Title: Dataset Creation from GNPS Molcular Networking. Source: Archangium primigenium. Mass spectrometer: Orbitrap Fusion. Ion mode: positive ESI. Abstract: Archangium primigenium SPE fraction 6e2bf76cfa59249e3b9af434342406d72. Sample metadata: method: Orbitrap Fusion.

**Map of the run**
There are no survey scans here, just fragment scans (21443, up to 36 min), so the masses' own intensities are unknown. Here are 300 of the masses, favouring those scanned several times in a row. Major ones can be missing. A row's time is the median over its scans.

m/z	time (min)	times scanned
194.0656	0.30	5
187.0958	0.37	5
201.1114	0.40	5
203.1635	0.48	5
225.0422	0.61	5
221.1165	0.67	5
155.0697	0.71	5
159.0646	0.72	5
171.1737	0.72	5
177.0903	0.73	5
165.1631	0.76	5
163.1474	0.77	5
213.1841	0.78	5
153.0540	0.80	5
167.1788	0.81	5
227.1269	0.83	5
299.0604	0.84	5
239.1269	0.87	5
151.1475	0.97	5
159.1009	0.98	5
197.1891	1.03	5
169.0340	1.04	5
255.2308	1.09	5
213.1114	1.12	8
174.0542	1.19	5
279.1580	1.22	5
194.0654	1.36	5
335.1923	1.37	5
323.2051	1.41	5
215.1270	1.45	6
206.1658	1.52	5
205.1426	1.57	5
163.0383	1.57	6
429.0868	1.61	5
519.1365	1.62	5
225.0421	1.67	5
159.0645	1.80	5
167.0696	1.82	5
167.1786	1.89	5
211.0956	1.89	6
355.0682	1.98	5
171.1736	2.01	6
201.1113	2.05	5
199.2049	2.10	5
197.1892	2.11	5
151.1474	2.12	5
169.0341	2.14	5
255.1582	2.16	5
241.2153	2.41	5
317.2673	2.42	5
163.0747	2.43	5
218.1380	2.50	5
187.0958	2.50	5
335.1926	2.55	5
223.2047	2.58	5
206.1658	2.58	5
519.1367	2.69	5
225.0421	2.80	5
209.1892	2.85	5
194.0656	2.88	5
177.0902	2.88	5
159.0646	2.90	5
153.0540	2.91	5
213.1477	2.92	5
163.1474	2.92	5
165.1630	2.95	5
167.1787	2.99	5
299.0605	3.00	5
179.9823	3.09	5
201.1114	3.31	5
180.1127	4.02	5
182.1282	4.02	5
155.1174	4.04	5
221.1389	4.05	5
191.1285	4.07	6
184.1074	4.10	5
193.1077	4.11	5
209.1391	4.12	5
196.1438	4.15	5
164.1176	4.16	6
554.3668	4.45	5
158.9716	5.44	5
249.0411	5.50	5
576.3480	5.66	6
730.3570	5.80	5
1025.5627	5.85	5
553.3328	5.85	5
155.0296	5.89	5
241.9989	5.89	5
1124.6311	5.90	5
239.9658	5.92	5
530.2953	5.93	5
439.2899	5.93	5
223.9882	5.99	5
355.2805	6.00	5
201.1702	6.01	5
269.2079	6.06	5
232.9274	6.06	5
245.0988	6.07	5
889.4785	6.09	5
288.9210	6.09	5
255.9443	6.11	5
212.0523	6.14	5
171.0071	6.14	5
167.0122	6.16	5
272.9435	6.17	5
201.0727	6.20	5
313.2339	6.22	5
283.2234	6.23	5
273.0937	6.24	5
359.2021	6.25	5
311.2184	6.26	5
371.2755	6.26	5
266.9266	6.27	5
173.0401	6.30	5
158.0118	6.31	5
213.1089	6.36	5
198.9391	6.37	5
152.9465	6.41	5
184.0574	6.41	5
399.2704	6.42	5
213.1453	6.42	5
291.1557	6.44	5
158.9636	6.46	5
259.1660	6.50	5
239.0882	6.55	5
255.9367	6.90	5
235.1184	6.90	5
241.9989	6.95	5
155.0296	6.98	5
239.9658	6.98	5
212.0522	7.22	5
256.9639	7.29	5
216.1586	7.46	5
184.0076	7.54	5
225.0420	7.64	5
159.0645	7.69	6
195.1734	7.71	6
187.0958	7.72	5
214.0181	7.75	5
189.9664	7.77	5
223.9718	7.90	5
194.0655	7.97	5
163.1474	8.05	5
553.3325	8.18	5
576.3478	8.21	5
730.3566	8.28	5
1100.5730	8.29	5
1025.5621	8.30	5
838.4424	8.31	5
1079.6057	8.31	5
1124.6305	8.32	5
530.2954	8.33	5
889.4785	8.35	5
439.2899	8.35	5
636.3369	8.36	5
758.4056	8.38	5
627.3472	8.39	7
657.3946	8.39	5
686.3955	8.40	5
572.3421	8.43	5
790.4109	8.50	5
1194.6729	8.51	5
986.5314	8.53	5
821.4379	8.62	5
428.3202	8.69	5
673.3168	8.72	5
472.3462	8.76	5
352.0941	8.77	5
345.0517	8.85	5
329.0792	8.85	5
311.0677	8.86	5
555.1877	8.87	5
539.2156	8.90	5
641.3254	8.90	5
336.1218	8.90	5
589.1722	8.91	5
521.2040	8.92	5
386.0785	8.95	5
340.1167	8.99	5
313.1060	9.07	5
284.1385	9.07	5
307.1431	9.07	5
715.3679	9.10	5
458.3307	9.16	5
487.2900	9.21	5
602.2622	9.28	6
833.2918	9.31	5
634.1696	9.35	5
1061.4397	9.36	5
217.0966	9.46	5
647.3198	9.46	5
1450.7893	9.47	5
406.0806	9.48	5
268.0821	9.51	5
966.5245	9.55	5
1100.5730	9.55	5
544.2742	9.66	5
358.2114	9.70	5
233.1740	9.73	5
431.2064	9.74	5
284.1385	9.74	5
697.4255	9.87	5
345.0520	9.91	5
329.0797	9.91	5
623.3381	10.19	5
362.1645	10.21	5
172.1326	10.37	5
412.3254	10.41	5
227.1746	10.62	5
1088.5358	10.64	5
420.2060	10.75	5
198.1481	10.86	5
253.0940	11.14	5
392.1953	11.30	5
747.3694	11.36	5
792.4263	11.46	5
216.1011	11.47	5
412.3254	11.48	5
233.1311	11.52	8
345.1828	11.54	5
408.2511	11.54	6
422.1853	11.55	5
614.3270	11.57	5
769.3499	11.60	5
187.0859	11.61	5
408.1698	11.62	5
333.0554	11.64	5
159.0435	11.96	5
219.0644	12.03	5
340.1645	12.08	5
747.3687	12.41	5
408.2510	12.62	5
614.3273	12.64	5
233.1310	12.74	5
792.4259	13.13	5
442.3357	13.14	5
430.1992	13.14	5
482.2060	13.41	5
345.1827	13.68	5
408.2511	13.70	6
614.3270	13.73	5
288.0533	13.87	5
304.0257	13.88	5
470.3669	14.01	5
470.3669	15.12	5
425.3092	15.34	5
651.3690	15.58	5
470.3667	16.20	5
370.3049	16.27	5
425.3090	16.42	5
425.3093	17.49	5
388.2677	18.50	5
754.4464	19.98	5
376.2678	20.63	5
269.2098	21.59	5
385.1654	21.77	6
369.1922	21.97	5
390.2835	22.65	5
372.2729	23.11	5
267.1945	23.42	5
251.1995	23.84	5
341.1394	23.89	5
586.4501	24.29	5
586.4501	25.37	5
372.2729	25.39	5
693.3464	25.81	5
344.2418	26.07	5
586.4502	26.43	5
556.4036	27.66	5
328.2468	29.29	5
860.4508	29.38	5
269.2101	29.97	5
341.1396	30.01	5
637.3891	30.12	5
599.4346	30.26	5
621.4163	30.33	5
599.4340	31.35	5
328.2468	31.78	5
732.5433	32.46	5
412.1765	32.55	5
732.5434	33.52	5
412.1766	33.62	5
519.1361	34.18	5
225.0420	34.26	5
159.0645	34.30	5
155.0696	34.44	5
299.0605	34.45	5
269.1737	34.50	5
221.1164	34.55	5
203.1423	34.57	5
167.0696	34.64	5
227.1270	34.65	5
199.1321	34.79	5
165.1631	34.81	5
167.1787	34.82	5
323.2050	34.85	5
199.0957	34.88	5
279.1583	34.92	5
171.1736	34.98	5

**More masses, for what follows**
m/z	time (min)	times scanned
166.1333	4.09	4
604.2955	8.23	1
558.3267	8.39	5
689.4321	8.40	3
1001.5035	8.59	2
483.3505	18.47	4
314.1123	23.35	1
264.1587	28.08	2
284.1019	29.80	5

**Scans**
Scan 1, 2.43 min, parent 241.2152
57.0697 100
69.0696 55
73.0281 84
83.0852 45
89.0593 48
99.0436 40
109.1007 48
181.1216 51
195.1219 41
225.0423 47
A weak lead: FA 15:1, C15H28O2, [M+H]+. Confidence 0.55.
Peak formulas, by exact mass: 57.0697 C4H9+ | 69.0696 C5H9+ | 73.0281 C3H5O2+ | 83.0852 C6H11+ | 99.0436 C5H7O2+ | 109.1007 C8H13+

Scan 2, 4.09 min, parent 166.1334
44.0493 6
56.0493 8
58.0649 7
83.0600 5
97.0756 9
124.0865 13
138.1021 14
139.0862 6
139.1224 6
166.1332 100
Tentatively tetrydamine, CNc1c2c(nn1C)CCCC2 or a related isomer (C9H15N3, [M+H]+). Confidence 0.54.
Peak formulas, by exact mass: 44.0493 C2H6N+ | 56.0493 C3H6N+ | 58.0649 C3H8N+ | 83.0600 C4H7N2+ (loss of C5H9N) | 97.0756 C5H9N2+ (loss of C4H7N) | 124.0865 C6H10N3+ (loss of C3H6) | 138.1021 C7H12N3+ (loss of C2H4) | 139.1224 C8H15N2+ (loss of HCN) | 166.1332 precursor
Candidates for C9H15N3 [M+H]+, with the chance of each: tetrydamine, CNc1c2c(nn1C)CCCC2, p=0.10 | other, p=0.90

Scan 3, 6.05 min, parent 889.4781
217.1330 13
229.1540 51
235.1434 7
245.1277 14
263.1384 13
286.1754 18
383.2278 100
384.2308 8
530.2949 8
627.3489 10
Tentatively CCC(C)C(NC(=O)C1CCCN1C(=O)CNC(=O)C1CCCN1C(=O)C(Cc1ccccc1)NC(=O)C1CCCN1C(=O)C(Cc1ccc(O)cc1)NC(=O)C(N)C(C)C)C(=O)O or a related isomer (C46H64N8O10, [M+H]+). Confidence 0.51. Class: Carboxylic acids and derivatives.
Peak formulas, by exact mass: 217.1330 C13H17N2O+ | 229.1540 C11H21N2O3+ | 235.1434 C13H19N2O2+ | 245.1277 C14H17N2O2+ | 263.1384 C14H19N2O3+ | 286.1754 C13H24N3O4+
Candidates for C46H64N8O10 [M+H]+, with the chance of each: CCC(C)C(NC(=O)C1CCCN1C(=O)CNC(=O)C1CCCN1C(=O)C(Cc1ccccc1)NC(=O)C1CCCN1C(=O)C(Cc1ccc(O)cc1)NC(=O)C(N)C(C)C)C(=O)O, p=0.21 | other, p=0.79

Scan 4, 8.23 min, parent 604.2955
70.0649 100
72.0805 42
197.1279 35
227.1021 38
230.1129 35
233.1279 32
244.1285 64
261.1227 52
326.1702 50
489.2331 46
Likely beta-casochemotide-1, CC(C)C(NC(=O)C1CCCN1C(=O)C(N)Cc1ccc(O)cc1)C(=O)NC(CCC(=O)O)C(=O)N1CCCC1C(=O)O or a close isomer (C29H41N5O9, [M+H]+). Confidence 0.72. Class: Polypeptides.
Peak formulas, by exact mass: 70.0649 C4H8N+ | 72.0805 C4H10N+ | 197.1279 C10H17N2O2+ | 227.1021 C10H15N2O4+ | 230.1129 C9H16N3O4+ | 233.1279 C13H17N2O2+ | 244.1285 C10H18N3O4+ | 261.1227 C14H17N2O3+ | 326.1702 C15H24N3O5+ | 489.2331 C24H33N4O7+

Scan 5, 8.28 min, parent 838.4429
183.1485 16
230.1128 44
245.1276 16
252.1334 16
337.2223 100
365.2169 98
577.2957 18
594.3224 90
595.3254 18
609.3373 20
Tentatively CCC(C)C(NC(=O)C1CCCN1C(=O)CNC(=O)C1CCCN1C(=O)C(Cc1ccccc1)NC(=O)C1CCCN1)C(=O)N1CCCC1C(=O)NC(CC(N)=O)C(=O)O or a related isomer (C41H59N9O10, [M+H]+). Confidence 0.52. Class: Peptidomimetics.
Peak formulas, by exact mass: 183.1485 C10H19N2O+ | 230.1128 C9H16N3O4+ | 245.1276 C14H17N2O2+ | 252.1334 C12H18N3O3+ | 337.2223 C17H29N4O3+ | 365.2169 C18H29N4O4+ | 577.2957 C27H41N6O8+ | 594.3224 C27H44N7O8+

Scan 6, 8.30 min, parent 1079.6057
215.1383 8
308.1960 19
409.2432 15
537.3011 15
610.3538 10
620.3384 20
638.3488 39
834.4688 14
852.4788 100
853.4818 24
Tentatively CCC(C)C(NC(=O)C(N)CC(N)=O)C(=O)N1CCCC1C(=O)N1CCCC1C(=O)NC(CC(C)C)C(=O)NC(C(=O)NC(CCC(N)=O)C(=O)NC(C(=O)N1CCCC1C(=O)NC(C(=O)O)C(C)C)C(C)O)C(C)O or a related isomer (C49H82N12O15, [M+H]+). Confidence 0.51. Class: Polypeptides.
Peak formulas, by exact mass: 215.1383 C10H19N2O3+ | 308.1960 C16H26N3O3+ | 852.4788 C39H66N9O12+
Candidates for C49H82N12O15 [M+H]+, with the chance of each: CCC(C)C(NC(=O)C(N)CC(N)=O)C(=O)N1CCCC1C(=O)N1CCCC1C(=O)NC(CC(C)C)C(=O)NC(C(=O)NC(CCC(N)=O)C(=O)NC(C(=O)N1CCCC1C(=O)NC(C(=O)O)C(C)C)C(C)O)C(C)O, p=0.23 | other, p=0.77

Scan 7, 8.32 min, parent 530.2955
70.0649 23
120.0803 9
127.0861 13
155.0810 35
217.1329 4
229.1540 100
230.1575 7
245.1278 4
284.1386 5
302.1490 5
Tentatively CCC(C)C(NC(=O)C1CCCN1C(=O)C(Cc1ccccc1)NC(=O)C1CCCN1C(=O)CN)C(=O)O or a related isomer (C27H39N5O6, [M+H]+). Confidence 0.53. Class: Polypeptides.
Peak formulas, by exact mass: 70.0649 C4H8N+ | 120.0803 C8H10N+ | 127.0861 C6H11N2O+ | 155.0810 C7H11N2O2+ | 217.1329 C13H17N2O+ | 229.1540 C11H21N2O3+ | 284.1386 C16H18N3O2+ | 302.1490 C16H20N3O3+
Candidates for C27H39N5O6 [M+H]+, with the chance of each: CCC(C)C(NC(=O)C1CCCN1C(=O)C(Cc1ccccc1)NC(=O)C1CCCN1C(=O)CN)C(=O)O, p=0.32 | CC(C)CC(NC(=O)C1CCCN1C(=O)C(Cc1ccccc1)NC(=O)C1CCCN1C(=O)CN)C(=O)O, p=0.21 | other, p=0.47

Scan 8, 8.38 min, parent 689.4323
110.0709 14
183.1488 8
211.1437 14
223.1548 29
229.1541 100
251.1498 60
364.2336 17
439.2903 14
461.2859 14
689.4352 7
Tentatively CC(C)CC(N)C(=O)NC(Cc1cnc[nH]1)C(=O)NC(CC(C)C)C(=O)N1CCCC1C(=O)NC(CC(C)C)C(=O)N1CCCC1C(=O)O or a related isomer (C34H56N8O7, [M+H]+). Confidence 0.52. Class: Polypeptides.
Peak formulas, by exact mass: 110.0709 C5H8N3+ | 183.1488 C10H19N2O+ | 211.1437 C11H19N2O2+ | 223.1548 C11H19N4O+ | 229.1541 C11H21N2O3+ | 251.1498 C12H19N4O2+ | 364.2336 C18H30N5O3+ | 461.2859 C23H37N6O4+ | 689.4352 precursor
Candidates for C34H56N8O7 [M+H]+, with the chance of each: CC(C)CC(N)C(=O)NC(Cc1cnc[nH]1)C(=O)NC(CC(C)C)C(=O)N1CCCC1C(=O)NC(CC(C)C)C(=O)N1CCCC1C(=O)O, p=0.20 | other, p=0.80

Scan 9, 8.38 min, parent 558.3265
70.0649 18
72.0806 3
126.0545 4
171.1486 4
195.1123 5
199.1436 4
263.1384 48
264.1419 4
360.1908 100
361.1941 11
Tentatively CC(C)C(N)C(=O)NC(C(=O)N1CCCC1C(=O)N1CCCC1C(=O)NC(Cc1ccccc1)C(=O)O)C(C)C or a related isomer (C29H43N5O6, [M+H]+). Confidence 0.55. Class: Polypeptides.
Peak formulas, by exact mass: 70.0649 C4H8N+ | 171.1486 C9H19N2O+ | 195.1123 C10H15N2O2+ | 199.1436 C10H19N2O2+ | 263.1384 C14H19N2O3+ | 360.1908 C19H26N3O4+

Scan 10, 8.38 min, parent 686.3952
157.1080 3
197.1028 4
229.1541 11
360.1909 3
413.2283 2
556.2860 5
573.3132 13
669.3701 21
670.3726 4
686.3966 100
Tentatively CCC(C)C(NC(=O)C1CCCN1C(=O)C(Cc1ccccc1)NC(=O)C1CCCN1C(=O)CNC(=O)C(N)CCCNC(=N)N)C(=O)O or a related isomer (C33H51N9O7, [M+H]+). Confidence 0.62. Class: Polypeptides.
Peak formulas, by exact mass: 157.1080 C6H13N4O+ | 197.1028 C8H13N4O2+ | 229.1541 C11H21N2O3+ | 413.2283 C21H29N6O3+ | 556.2860 C27H38N7O6+ | 573.3132 C27H41N8O6+ | 669.3701 C33H49N8O7+ (loss of NH3) | 686.3966 precursor

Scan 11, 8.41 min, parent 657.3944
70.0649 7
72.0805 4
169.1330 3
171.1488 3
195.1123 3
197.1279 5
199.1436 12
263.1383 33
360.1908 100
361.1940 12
Likely CC(C)C(N)C(=O)NC(C(=O)NC(C(=O)N1CCCC1C(=O)N1CCCC1C(=O)NC(Cc1ccccc1)C(=O)O)C(C)C)C(C)C or a close isomer (C34H52N6O7, [M+H]+). Confidence 0.72. Class: Polypeptides.
Peak formulas, by exact mass: 70.0649 C4H8N+ | 197.1279 C10H17N2O2+ | 199.1436 C10H19N2O2+ | 263.1383 C14H19N2O3+ | 360.1908 C19H26N3O4+

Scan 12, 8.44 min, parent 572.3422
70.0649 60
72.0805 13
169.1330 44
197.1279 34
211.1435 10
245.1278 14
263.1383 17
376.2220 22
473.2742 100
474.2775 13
Tentatively CC(C)CC(NC(=O)C(Cc1ccccc1)NC(=O)C1CCCN1C(=O)C1CCCN1C(=O)C(N)C(C)C)C(=O)O or a related isomer (C30H45N5O6, [M+H]+). Confidence 0.60. Class: Polypeptides.
Peak formulas, by exact mass: 70.0649 C4H8N+ | 72.0805 C4H10N+ | 169.1330 C9H17N2O+ | 197.1279 C10H17N2O2+ | 211.1435 C11H19N2O2+ | 245.1278 C14H17N2O2+ | 263.1383 C14H19N2O3+ | 376.2220 C20H30N3O4+ | 473.2742 C25H37N4O5+ (loss of C5H9NO)

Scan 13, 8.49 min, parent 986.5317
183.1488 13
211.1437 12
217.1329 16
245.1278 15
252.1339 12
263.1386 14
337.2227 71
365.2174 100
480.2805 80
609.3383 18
Tentatively CCC(C)C(NC(=O)C1CCCN1C(=O)CNC(=O)C1CCCN1C(=O)C(Cc1ccccc1)NC(=O)C1CCCN1C(=O)C(Cc1ccc(O)cc1)NC(=O)C(N)C(C)C)C(=O)N1CCCC1C(=O)O or a related isomer (C51H71N9O11, [M+H]+). Confidence 0.52.
Peak formulas, by exact mass: 183.1488 C10H19N2O+ | 211.1437 C11H19N2O2+ | 217.1329 C13H17N2O+ | 245.1278 C14H17N2O2+ | 252.1339 C12H18N3O3+ | 263.1386 C14H19N2O3+ | 337.2227 C17H29N4O3+

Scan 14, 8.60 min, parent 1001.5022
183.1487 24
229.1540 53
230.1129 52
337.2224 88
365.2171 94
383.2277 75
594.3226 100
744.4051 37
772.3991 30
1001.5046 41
Tentatively CCC(C)C(NC(=O)C1CCCN1C(=O)CNC(=O)C1CCCN1C(=O)C(Cc1ccccc1)NC(=O)C1CCCN1C(=O)C(N)Cc1ccc(O)cc1)C(=O)N1CCCC1C(=O)NC(CC(N)=O)C(=O)O or a related isomer (C50H68N10O12, [M+H]+). Confidence 0.51. Class: Carboxylic acids and derivatives.
Peak formulas, by exact mass: 183.1487 C10H19N2O+ | 229.1540 C11H21N2O3+ | 230.1129 C9H16N3O4+ | 337.2224 C17H29N4O3+ | 365.2171 C18H29N4O4+ | 1001.5046 precursor
Candidates for C50H68N10O12 [M+H]+, with the chance of each: CCC(C)C(NC(=O)C1CCCN1C(=O)CNC(=O)C1CCCN1C(=O)C(Cc1ccccc1)NC(=O)C1CCCN1C(=O)C(N)Cc1ccc(O)cc1)C(=O)N1CCCC1C(=O)NC(CC(N)=O)C(=O)O, p=0.38 | other, p=0.62

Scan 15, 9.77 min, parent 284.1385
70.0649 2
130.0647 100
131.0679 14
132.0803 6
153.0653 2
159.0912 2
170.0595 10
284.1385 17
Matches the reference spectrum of cyclo(L-Trp-L-Pro). Formula C16H17N3O2, ion [M+H]+, structure O=C1NC(Cc2c[nH]c3ccccc23)C(=O)N2CCCC12. Belongs to Organic acids and derivatives / Carboxylic acids and derivatives.
Peak formulas, by exact mass: 130.0647 C9H8N+ indolylmethyl (quinolinium) | 132.0803 C9H10N+ from *Cc1c[nH]c2ccccc12 | 153.0653 C7H9N2O2+ from *C1NC(=O)C2CCCN2C1=O | 159.0912 C10H11N2+ tryptophan immonium | 170.0595 C11H8NO+ | 284.1385 precursor

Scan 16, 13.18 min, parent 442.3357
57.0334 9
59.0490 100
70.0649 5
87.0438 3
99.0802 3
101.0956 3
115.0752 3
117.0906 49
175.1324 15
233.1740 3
Tentatively PPG (7), CC(O)COC(C)COC(C)COC(C)COC(C)COC(C)COC(C)CO (C21H44O8, [M+NH4]+). Confidence 0.57. Class: Organooxygen compounds.
Peak formulas, by exact mass: 57.0334 C3H5O+ | 59.0490 C3H7O+ | 117.0906 C6H13O2+ | 175.1324 C9H19O3+
Candidates for C21H44O8 [M+NH4]+, with the chance of each: PPG (7), CC(O)COC(C)COC(C)COC(C)COC(C)COC(C)COC(C)CO, p=0.57 | CC(O)COCC(C)OCC(C)OCC(C)OCC(C)OCC(C)OCC(C)O, p=0.03 | other, p=0.40

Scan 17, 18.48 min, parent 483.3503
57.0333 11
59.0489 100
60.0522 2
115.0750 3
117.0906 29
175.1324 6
Neutral formula C24H50O9 ([M+H]+); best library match PPG (8), SMILES CC(O)COC(C)COC(C)COC(C)COC(C)COC(C)COC(C)COC(C)CO.
Peak formulas, by exact mass: 57.0333 C3H5O+ | 59.0489 C3H7O+ | 115.0750 C6H11O2+ | 117.0906 C6H13O2+ | 175.1324 C9H19O3+

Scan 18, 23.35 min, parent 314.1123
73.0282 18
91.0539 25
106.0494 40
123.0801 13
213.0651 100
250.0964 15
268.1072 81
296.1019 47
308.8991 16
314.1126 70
Tentatively CC(O)C(NC(=O)c1cc2c(cn1)[nH]c1ccccc12)C(=O)O or a related isomer (C16H15N3O4, [M+H]+). Confidence 0.52.
Peak formulas, by exact mass: 73.0282 C3H5O2+ | 91.0539 C7H7+ | 106.0494 C3H8NO3+ | 123.0801 C8H11O+ | 213.0651 C12H9N2O2+ | 250.0964 C15H12N3O+ (loss of CH2O2 + H2O) | 268.1072 C15H14N3O2+ (loss of CH2O2) | 296.1019 C16H14N3O3+ (loss of H2O) | 314.1126 precursor
Candidates for C16H15N3O4 [M+H]+, with the chance of each: CC(O)C(NC(=O)c1cc2c(cn1)[nH]c1ccccc12)C(=O)O, p=0.20 | other, p=0.80

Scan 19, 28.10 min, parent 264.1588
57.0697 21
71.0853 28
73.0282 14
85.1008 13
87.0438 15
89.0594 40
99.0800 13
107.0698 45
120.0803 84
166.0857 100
Tentatively 2-(4-methylpentanoylamino)-3-phenylpropanoic acid, CC(C)CCC(=O)NC(Cc1ccccc1)C(=O)O or a related isomer (C15H21NO3, [M+H]+). Confidence 0.51. Class: Carboxylic acids and derivatives.
Peak formulas, by exact mass: 57.0697 C4H9+ | 71.0853 C5H11+ | 73.0282 C3H5O2+ | 85.1008 C6H13+ | 87.0438 C4H7O2+ | 99.0800 C6H11O+ | 107.0698 C4H11O3+ | 120.0803 C8H10N+ | 166.0857 C9H12NO2+ (loss of C6H10O)

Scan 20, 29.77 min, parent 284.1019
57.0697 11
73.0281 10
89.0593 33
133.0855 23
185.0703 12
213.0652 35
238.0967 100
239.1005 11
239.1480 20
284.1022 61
Tentatively 2-(9H-pyrido[3,4-b]indole-3-carbonylamino)propanoic acid, CC(NC(=O)c1cc2c(cn1)[nH]c1ccccc12)C(=O)O or a related isomer (C15H13N3O3, [M+H]+). Confidence 0.50.
Peak formulas, by exact mass: 73.0281 C3H5O2+ | 185.0703 C11H9N2O+ (loss of C4H5NO2) | 213.0652 C12H9N2O2+ (loss of C3H5NO) | 238.0967 C14H12N3O+ (loss of CH2O2) | 284.1022 precursor
Candidates for C15H13N3O3 [M+H]+, with the chance of each: 2-(9H-pyrido[3,4-b]indole-3-carbonylamino)propanoic acid, CC(NC(=O)c1cc2c(cn1)[nH]c1ccccc12)C(=O)O, p=0.11 | other, p=0.89

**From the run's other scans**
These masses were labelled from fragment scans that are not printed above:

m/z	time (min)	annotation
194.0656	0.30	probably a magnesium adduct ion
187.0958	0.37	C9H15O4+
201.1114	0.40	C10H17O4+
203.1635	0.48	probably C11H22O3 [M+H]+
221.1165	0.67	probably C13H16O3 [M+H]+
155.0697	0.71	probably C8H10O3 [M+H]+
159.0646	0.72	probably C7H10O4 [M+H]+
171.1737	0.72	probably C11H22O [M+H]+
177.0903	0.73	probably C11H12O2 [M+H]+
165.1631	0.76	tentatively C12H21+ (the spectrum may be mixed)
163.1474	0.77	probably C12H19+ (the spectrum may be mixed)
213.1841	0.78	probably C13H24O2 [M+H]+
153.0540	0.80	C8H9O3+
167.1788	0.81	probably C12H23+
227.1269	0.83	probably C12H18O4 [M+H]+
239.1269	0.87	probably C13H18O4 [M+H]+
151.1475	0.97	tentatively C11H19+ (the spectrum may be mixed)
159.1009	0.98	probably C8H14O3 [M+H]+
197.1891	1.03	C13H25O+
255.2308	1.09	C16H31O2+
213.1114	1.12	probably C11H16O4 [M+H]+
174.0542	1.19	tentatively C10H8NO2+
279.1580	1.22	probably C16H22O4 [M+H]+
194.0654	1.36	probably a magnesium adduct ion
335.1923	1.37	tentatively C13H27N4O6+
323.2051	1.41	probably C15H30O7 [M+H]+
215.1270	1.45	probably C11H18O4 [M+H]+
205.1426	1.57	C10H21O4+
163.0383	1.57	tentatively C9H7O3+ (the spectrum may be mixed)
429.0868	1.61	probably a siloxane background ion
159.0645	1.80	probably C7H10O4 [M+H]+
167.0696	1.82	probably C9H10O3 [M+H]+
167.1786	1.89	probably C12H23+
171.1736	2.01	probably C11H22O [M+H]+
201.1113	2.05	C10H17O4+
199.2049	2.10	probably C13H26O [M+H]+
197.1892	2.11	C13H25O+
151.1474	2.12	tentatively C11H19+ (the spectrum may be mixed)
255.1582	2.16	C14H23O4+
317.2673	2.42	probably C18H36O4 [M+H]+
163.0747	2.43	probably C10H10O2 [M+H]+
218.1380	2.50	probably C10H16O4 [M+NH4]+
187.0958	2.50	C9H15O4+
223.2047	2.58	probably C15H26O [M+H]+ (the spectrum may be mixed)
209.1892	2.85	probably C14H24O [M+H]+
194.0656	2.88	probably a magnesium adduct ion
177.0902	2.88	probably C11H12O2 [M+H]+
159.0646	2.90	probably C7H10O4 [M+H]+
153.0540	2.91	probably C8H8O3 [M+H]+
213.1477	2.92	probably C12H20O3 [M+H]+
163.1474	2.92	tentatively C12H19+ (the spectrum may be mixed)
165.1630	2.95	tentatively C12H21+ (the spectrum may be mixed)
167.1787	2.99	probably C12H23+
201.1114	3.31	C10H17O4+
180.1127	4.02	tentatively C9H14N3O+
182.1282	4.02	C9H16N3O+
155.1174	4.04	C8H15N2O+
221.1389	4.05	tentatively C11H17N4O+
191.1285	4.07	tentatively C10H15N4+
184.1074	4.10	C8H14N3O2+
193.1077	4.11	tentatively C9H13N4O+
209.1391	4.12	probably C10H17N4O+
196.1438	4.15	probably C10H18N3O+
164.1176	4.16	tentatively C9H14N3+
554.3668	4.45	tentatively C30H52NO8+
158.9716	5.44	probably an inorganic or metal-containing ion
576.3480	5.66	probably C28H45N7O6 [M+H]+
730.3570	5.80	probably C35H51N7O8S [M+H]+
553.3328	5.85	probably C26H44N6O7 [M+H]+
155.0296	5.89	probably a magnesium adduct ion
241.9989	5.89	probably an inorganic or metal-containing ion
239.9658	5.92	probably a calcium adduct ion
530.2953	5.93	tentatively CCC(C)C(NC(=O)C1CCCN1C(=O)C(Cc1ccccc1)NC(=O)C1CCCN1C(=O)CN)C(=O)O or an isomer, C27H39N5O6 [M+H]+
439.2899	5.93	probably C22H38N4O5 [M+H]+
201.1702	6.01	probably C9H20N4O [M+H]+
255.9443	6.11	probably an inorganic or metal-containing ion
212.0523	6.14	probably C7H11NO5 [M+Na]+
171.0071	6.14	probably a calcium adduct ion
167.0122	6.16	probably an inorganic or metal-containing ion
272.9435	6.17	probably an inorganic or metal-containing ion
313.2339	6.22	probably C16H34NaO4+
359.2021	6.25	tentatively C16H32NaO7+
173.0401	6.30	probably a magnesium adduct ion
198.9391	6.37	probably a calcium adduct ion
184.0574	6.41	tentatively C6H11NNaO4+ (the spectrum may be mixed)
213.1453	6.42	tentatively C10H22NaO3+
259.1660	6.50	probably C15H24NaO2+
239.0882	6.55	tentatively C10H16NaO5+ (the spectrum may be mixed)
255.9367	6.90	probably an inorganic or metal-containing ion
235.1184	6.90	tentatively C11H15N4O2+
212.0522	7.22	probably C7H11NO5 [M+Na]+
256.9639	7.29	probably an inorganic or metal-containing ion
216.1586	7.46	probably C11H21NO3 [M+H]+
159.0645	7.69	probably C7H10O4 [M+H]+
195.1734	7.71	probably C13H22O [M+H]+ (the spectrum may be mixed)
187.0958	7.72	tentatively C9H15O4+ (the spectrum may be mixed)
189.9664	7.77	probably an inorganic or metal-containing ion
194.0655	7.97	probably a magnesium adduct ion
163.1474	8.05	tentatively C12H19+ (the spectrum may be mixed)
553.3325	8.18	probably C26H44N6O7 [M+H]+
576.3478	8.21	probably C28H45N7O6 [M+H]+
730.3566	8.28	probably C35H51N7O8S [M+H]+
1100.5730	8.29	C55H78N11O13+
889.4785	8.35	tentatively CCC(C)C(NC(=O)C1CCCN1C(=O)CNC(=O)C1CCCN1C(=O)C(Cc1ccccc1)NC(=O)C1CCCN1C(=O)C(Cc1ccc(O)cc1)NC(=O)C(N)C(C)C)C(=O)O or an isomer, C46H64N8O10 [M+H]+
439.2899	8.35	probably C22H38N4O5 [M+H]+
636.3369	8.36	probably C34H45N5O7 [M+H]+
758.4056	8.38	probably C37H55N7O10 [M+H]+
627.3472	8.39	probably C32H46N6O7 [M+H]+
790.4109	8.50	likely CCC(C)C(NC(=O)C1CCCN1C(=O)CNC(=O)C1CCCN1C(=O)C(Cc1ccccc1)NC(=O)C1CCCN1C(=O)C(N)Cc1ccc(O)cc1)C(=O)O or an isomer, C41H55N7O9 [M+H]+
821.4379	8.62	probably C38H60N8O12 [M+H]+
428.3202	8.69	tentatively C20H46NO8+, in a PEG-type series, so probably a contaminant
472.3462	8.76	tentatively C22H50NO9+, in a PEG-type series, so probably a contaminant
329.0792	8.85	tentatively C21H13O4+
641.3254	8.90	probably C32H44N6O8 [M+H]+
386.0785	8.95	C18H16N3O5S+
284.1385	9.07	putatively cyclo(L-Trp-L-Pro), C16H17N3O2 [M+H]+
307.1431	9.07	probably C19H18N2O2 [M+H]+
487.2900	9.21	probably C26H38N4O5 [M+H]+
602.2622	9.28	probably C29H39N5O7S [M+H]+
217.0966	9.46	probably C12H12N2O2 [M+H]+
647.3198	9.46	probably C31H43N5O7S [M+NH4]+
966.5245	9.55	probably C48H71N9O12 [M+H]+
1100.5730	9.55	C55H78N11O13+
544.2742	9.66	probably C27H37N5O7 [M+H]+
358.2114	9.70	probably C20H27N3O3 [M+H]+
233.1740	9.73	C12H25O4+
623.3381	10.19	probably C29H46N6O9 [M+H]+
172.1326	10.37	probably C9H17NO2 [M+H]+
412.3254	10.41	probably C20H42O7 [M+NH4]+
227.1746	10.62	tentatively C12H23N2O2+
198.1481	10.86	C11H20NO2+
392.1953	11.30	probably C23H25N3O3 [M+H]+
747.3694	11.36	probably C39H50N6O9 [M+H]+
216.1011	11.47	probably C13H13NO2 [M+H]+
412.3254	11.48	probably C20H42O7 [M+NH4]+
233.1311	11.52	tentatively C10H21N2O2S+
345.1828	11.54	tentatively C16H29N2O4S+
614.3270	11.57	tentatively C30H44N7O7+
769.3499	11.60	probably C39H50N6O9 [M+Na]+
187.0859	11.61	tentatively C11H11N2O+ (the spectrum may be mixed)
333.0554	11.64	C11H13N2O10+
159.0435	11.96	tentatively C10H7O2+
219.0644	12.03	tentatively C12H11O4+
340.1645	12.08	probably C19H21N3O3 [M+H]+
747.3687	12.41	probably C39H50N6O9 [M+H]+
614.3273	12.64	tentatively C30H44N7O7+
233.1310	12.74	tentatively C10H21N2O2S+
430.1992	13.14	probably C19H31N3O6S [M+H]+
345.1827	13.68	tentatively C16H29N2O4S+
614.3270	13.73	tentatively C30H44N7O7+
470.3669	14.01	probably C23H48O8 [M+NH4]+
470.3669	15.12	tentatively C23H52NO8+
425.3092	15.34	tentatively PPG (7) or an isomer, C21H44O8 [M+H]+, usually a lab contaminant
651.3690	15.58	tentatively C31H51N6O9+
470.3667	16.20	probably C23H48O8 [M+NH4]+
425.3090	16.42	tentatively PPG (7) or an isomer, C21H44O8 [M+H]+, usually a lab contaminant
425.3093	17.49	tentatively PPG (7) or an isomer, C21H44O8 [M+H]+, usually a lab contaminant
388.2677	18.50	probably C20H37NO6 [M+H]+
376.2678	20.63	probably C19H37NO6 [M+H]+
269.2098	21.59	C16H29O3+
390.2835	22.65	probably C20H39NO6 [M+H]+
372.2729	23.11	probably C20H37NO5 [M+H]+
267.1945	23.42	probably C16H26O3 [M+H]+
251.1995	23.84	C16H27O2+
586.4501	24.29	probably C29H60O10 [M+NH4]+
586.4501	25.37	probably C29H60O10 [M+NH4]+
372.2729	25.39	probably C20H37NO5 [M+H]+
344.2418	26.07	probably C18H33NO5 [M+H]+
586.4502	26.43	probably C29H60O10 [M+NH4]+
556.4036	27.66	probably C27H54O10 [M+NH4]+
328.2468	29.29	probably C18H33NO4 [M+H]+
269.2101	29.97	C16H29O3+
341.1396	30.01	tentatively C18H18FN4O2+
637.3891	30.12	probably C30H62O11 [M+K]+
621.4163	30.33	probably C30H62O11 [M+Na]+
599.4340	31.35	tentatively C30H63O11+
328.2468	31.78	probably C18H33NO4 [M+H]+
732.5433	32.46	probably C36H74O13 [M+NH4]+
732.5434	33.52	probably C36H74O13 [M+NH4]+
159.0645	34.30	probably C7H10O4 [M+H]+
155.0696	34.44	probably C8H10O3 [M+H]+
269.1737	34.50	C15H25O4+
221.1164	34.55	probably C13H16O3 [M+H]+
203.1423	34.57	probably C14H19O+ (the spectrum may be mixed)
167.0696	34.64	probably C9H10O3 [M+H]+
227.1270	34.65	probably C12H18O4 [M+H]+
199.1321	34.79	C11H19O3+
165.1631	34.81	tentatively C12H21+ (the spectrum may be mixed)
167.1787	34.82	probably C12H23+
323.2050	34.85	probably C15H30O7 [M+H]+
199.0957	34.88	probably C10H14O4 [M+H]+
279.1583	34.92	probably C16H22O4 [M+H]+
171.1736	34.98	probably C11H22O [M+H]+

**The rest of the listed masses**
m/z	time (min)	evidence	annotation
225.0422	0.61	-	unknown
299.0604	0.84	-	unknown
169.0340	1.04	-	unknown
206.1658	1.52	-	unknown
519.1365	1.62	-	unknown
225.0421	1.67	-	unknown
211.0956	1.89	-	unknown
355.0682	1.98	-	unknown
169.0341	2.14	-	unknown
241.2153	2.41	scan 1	tentatively FA 15:1, C15H28O2 [M+H]+
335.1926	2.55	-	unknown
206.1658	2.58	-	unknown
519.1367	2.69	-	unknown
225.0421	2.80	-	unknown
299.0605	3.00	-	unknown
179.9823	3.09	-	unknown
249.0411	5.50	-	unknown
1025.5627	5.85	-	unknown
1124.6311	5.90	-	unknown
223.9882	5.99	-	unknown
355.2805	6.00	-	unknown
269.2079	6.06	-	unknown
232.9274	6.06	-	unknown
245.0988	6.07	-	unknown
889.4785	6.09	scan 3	tentatively CCC(C)C(NC(=O)C1CCCN1C(=O)CNC(=O)C1CCCN1C(=O)C(Cc1ccccc1)NC(=O)C1CCCN1C(=O)C(Cc1ccc(O)cc1)NC(=O)C(N)C(C)C)C(=O)O or an isomer, C46H64N8O10 [M+H]+
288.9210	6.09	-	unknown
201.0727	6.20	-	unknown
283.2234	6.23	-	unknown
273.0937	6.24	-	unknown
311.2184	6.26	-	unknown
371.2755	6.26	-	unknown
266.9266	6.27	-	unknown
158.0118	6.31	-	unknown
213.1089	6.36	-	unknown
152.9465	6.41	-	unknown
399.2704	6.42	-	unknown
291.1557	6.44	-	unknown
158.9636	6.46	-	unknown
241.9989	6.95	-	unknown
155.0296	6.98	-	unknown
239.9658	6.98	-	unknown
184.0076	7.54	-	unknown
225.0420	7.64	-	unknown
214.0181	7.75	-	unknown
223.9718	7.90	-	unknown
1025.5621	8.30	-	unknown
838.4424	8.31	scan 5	tentatively CCC(C)C(NC(=O)C1CCCN1C(=O)CNC(=O)C1CCCN1C(=O)C(Cc1ccccc1)NC(=O)C1CCCN1)C(=O)N1CCCC1C(=O)NC(CC(N)=O)C(=O)O or an isomer, C41H59N9O10 [M+H]+
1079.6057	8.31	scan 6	tentatively CCC(C)C(NC(=O)C(N)CC(N)=O)C(=O)N1CCCC1C(=O)N1CCCC1C(=O)NC(CC(C)C)C(=O)NC(C(=O)NC(CCC(N)=O)C(=O)NC(C(=O)N1CCCC1C(=O)NC(C(=O)O)C(C)C)C(C)O)C(C)O or an isomer, C49H82N12O15 [M+H]+
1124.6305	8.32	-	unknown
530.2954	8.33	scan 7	tentatively CCC(C)C(NC(=O)C1CCCN1C(=O)C(Cc1ccccc1)NC(=O)C1CCCN1C(=O)CN)C(=O)O or an isomer, C27H39N5O6 [M+H]+
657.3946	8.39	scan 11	likely CC(C)C(N)C(=O)NC(C(=O)NC(C(=O)N1CCCC1C(=O)N1CCCC1C(=O)NC(Cc1ccccc1)C(=O)O)C(C)C)C(C)C or an isomer, C34H52N6O7 [M+H]+
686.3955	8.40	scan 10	tentatively CCC(C)C(NC(=O)C1CCCN1C(=O)C(Cc1ccccc1)NC(=O)C1CCCN1C(=O)CNC(=O)C(N)CCCNC(=N)N)C(=O)O or an isomer, C33H51N9O7 [M+H]+
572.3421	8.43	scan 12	tentatively CC(C)CC(NC(=O)C(Cc1ccccc1)NC(=O)C1CCCN1C(=O)C1CCCN1C(=O)C(N)C(C)C)C(=O)O or an isomer, C30H45N5O6 [M+H]+
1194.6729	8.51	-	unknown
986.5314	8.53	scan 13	tentatively CCC(C)C(NC(=O)C1CCCN1C(=O)CNC(=O)C1CCCN1C(=O)C(Cc1ccccc1)NC(=O)C1CCCN1C(=O)C(Cc1ccc(O)cc1)NC(=O)C(N)C(C)C)C(=O)N1CCCC1C(=O)O or an isomer, C51H71N9O11 [M+H]+
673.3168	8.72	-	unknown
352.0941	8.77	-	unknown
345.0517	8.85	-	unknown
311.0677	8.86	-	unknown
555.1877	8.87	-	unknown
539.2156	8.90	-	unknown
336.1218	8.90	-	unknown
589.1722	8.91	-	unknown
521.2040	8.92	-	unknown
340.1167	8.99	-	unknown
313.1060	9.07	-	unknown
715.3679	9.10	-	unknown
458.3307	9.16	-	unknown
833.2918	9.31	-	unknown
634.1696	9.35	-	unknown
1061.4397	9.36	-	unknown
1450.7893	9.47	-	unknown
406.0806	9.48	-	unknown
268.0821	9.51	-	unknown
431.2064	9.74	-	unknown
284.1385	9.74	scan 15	putatively cyclo(L-Trp-L-Pro), C16H17N3O2 [M+H]+
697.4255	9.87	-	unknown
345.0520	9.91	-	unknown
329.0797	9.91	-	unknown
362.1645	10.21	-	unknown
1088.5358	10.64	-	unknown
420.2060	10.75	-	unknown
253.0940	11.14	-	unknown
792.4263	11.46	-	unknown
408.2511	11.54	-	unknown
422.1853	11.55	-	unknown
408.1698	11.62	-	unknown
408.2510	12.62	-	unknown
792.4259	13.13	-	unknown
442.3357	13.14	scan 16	tentatively PPG (7), C21H44O8 [M+NH4]+, usually a lab contaminant
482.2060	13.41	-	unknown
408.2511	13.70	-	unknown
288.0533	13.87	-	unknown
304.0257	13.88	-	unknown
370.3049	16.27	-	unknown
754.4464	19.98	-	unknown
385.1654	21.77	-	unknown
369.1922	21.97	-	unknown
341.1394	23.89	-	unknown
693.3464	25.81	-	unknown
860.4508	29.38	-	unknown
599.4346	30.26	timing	probably [M+H]+ of the molecule that gives 621.4163 (C30H62O11)
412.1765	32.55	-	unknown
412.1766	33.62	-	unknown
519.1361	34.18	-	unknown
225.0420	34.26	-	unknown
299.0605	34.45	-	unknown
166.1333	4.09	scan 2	tentatively tetrydamine or an isomer, C9H15N3 [M+H]+
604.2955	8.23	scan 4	likely beta-casochemotide-1 or an isomer, C29H41N5O9 [M+H]+
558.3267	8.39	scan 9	tentatively CC(C)C(N)C(=O)NC(C(=O)N1CCCC1C(=O)N1CCCC1C(=O)NC(Cc1ccccc1)C(=O)O)C(C)C or an isomer, C29H43N5O6 [M+H]+
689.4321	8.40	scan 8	tentatively CC(C)CC(N)C(=O)NC(Cc1cnc[nH]1)C(=O)NC(CC(C)C)C(=O)N1CCCC1C(=O)NC(CC(C)C)C(=O)N1CCCC1C(=O)O or an isomer, C34H56N8O7 [M+H]+
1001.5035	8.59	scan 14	tentatively CCC(C)C(NC(=O)C1CCCN1C(=O)CNC(=O)C1CCCN1C(=O)C(Cc1ccccc1)NC(=O)C1CCCN1C(=O)C(N)Cc1ccc(O)cc1)C(=O)N1CCCC1C(=O)NC(CC(N)=O)C(=O)O or an isomer, C50H68N10O12 [M+H]+
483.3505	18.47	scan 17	putatively PPG (8), C24H50O9 [M+H]+, usually a lab contaminant
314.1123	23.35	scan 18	tentatively CC(O)C(NC(=O)c1cc2c(cn1)[nH]c1ccccc12)C(=O)O or an isomer, C16H15N3O4 [M+H]+
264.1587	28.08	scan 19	tentatively 2-(4-methylpentanoylamino)-3-phenylpropanoic acid or an isomer, C15H21NO3 [M+H]+
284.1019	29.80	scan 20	tentatively 2-(9H-pyrido[3,4-b]indole-3-carbonylamino)propanoic acid or an isomer, C15H13N3O3 [M+H]+

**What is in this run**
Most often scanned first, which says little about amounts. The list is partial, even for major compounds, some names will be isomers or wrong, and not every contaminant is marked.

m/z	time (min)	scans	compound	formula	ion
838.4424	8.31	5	tentatively CCC(C)C(NC(=O)C1CCCN1C(=O)CNC(=O)C1CCCN1C(=O)C(Cc1ccccc1)NC(=O)C1CCCN1)C(=O)N1CCCC1C(=O)NC(CC(N)=O)C(=O)O or an isomer	C41H59N9O10	[M+H]+
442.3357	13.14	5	tentatively PPG (7), usually a lab contaminant	C21H44O8	[M+NH4]+
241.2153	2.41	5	tentatively FA 15:1	C15H28O2	[M+H]+
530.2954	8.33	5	tentatively CCC(C)C(NC(=O)C1CCCN1C(=O)C(Cc1ccccc1)NC(=O)C1CCCN1C(=O)CN)C(=O)O or an isomer	C27H39N5O6	[M+H]+
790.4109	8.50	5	likely CCC(C)C(NC(=O)C1CCCN1C(=O)CNC(=O)C1CCCN1C(=O)C(Cc1ccccc1)NC(=O)C1CCCN1C(=O)C(N)Cc1ccc(O)cc1)C(=O)O or an isomer	C41H55N7O9	[M+H]+
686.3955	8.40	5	tentatively CCC(C)C(NC(=O)C1CCCN1C(=O)C(Cc1ccccc1)NC(=O)C1CCCN1C(=O)CNC(=O)C(N)CCCNC(=N)N)C(=O)O or an isomer	C33H51N9O7	[M+H]+
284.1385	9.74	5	putatively cyclo(L-Trp-L-Pro)	C16H17N3O2	[M+H]+
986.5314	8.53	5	tentatively CCC(C)C(NC(=O)C1CCCN1C(=O)CNC(=O)C1CCCN1C(=O)C(Cc1ccccc1)NC(=O)C1CCCN1C(=O)C(Cc1ccc(O)cc1)NC(=O)C(N)C(C)C)C(=O)N1CCCC1C(=O)O or an isomer	C51H71N9O11	[M+H]+
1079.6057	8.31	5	tentatively CCC(C)C(NC(=O)C(N)CC(N)=O)C(=O)N1CCCC1C(=O)N1CCCC1C(=O)NC(CC(C)C)C(=O)NC(C(=O)NC(CCC(N)=O)C(=O)NC(C(=O)N1CCCC1C(=O)NC(C(=O)O)C(C)C)C(C)O)C(C)O or an isomer	C49H82N12O15	[M+H]+
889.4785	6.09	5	tentatively CCC(C)C(NC(=O)C1CCCN1C(=O)CNC(=O)C1CCCN1C(=O)C(Cc1ccccc1)NC(=O)C1CCCN1C(=O)C(Cc1ccc(O)cc1)NC(=O)C(N)C(C)C)C(=O)O or an isomer	C46H64N8O10	[M+H]+
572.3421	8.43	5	tentatively CC(C)CC(NC(=O)C(Cc1ccccc1)NC(=O)C1CCCN1C(=O)C1CCCN1C(=O)C(N)C(C)C)C(=O)O or an isomer	C30H45N5O6	[M+H]+
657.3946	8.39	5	likely CC(C)C(N)C(=O)NC(C(=O)NC(C(=O)N1CCCC1C(=O)N1CCCC1C(=O)NC(Cc1ccccc1)C(=O)O)C(C)C)C(C)C or an isomer	C34H52N6O7	[M+H]+
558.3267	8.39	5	tentatively CC(C)C(N)C(=O)NC(C(=O)N1CCCC1C(=O)N1CCCC1C(=O)NC(Cc1ccccc1)C(=O)O)C(C)C or an isomer	C29H43N5O6	[M+H]+
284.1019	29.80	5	tentatively 2-(9H-pyrido[3,4-b]indole-3-carbonylamino)propanoic acid or an isomer	C15H13N3O3	[M+H]+
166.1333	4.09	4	tentatively tetrydamine or an isomer	C9H15N3	[M+H]+
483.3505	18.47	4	putatively PPG (8), usually a lab contaminant	C24H50O9	[M+H]+
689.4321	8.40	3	tentatively CC(C)CC(N)C(=O)NC(Cc1cnc[nH]1)C(=O)NC(CC(C)C)C(=O)N1CCCC1C(=O)NC(CC(C)C)C(=O)N1CCCC1C(=O)O or an isomer	C34H56N8O7	[M+H]+
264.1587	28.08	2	tentatively 2-(4-methylpentanoylamino)-3-phenylpropanoic acid or an isomer	C15H21NO3	[M+H]+
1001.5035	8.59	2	tentatively CCC(C)C(NC(=O)C1CCCN1C(=O)CNC(=O)C1CCCN1C(=O)C(Cc1ccccc1)NC(=O)C1CCCN1C(=O)C(N)Cc1ccc(O)cc1)C(=O)N1CCCC1C(=O)NC(CC(N)=O)C(=O)O or an isomer	C50H68N10O12	[M+H]+
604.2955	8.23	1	likely beta-casochemotide-1 or an isomer	C29H41N5O9	[M+H]+
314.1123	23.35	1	tentatively CC(O)C(NC(=O)c1cc2c(cn1)[nH]c1ccccc12)C(=O)O or an isomer	C16H15N3O4	[M+H]+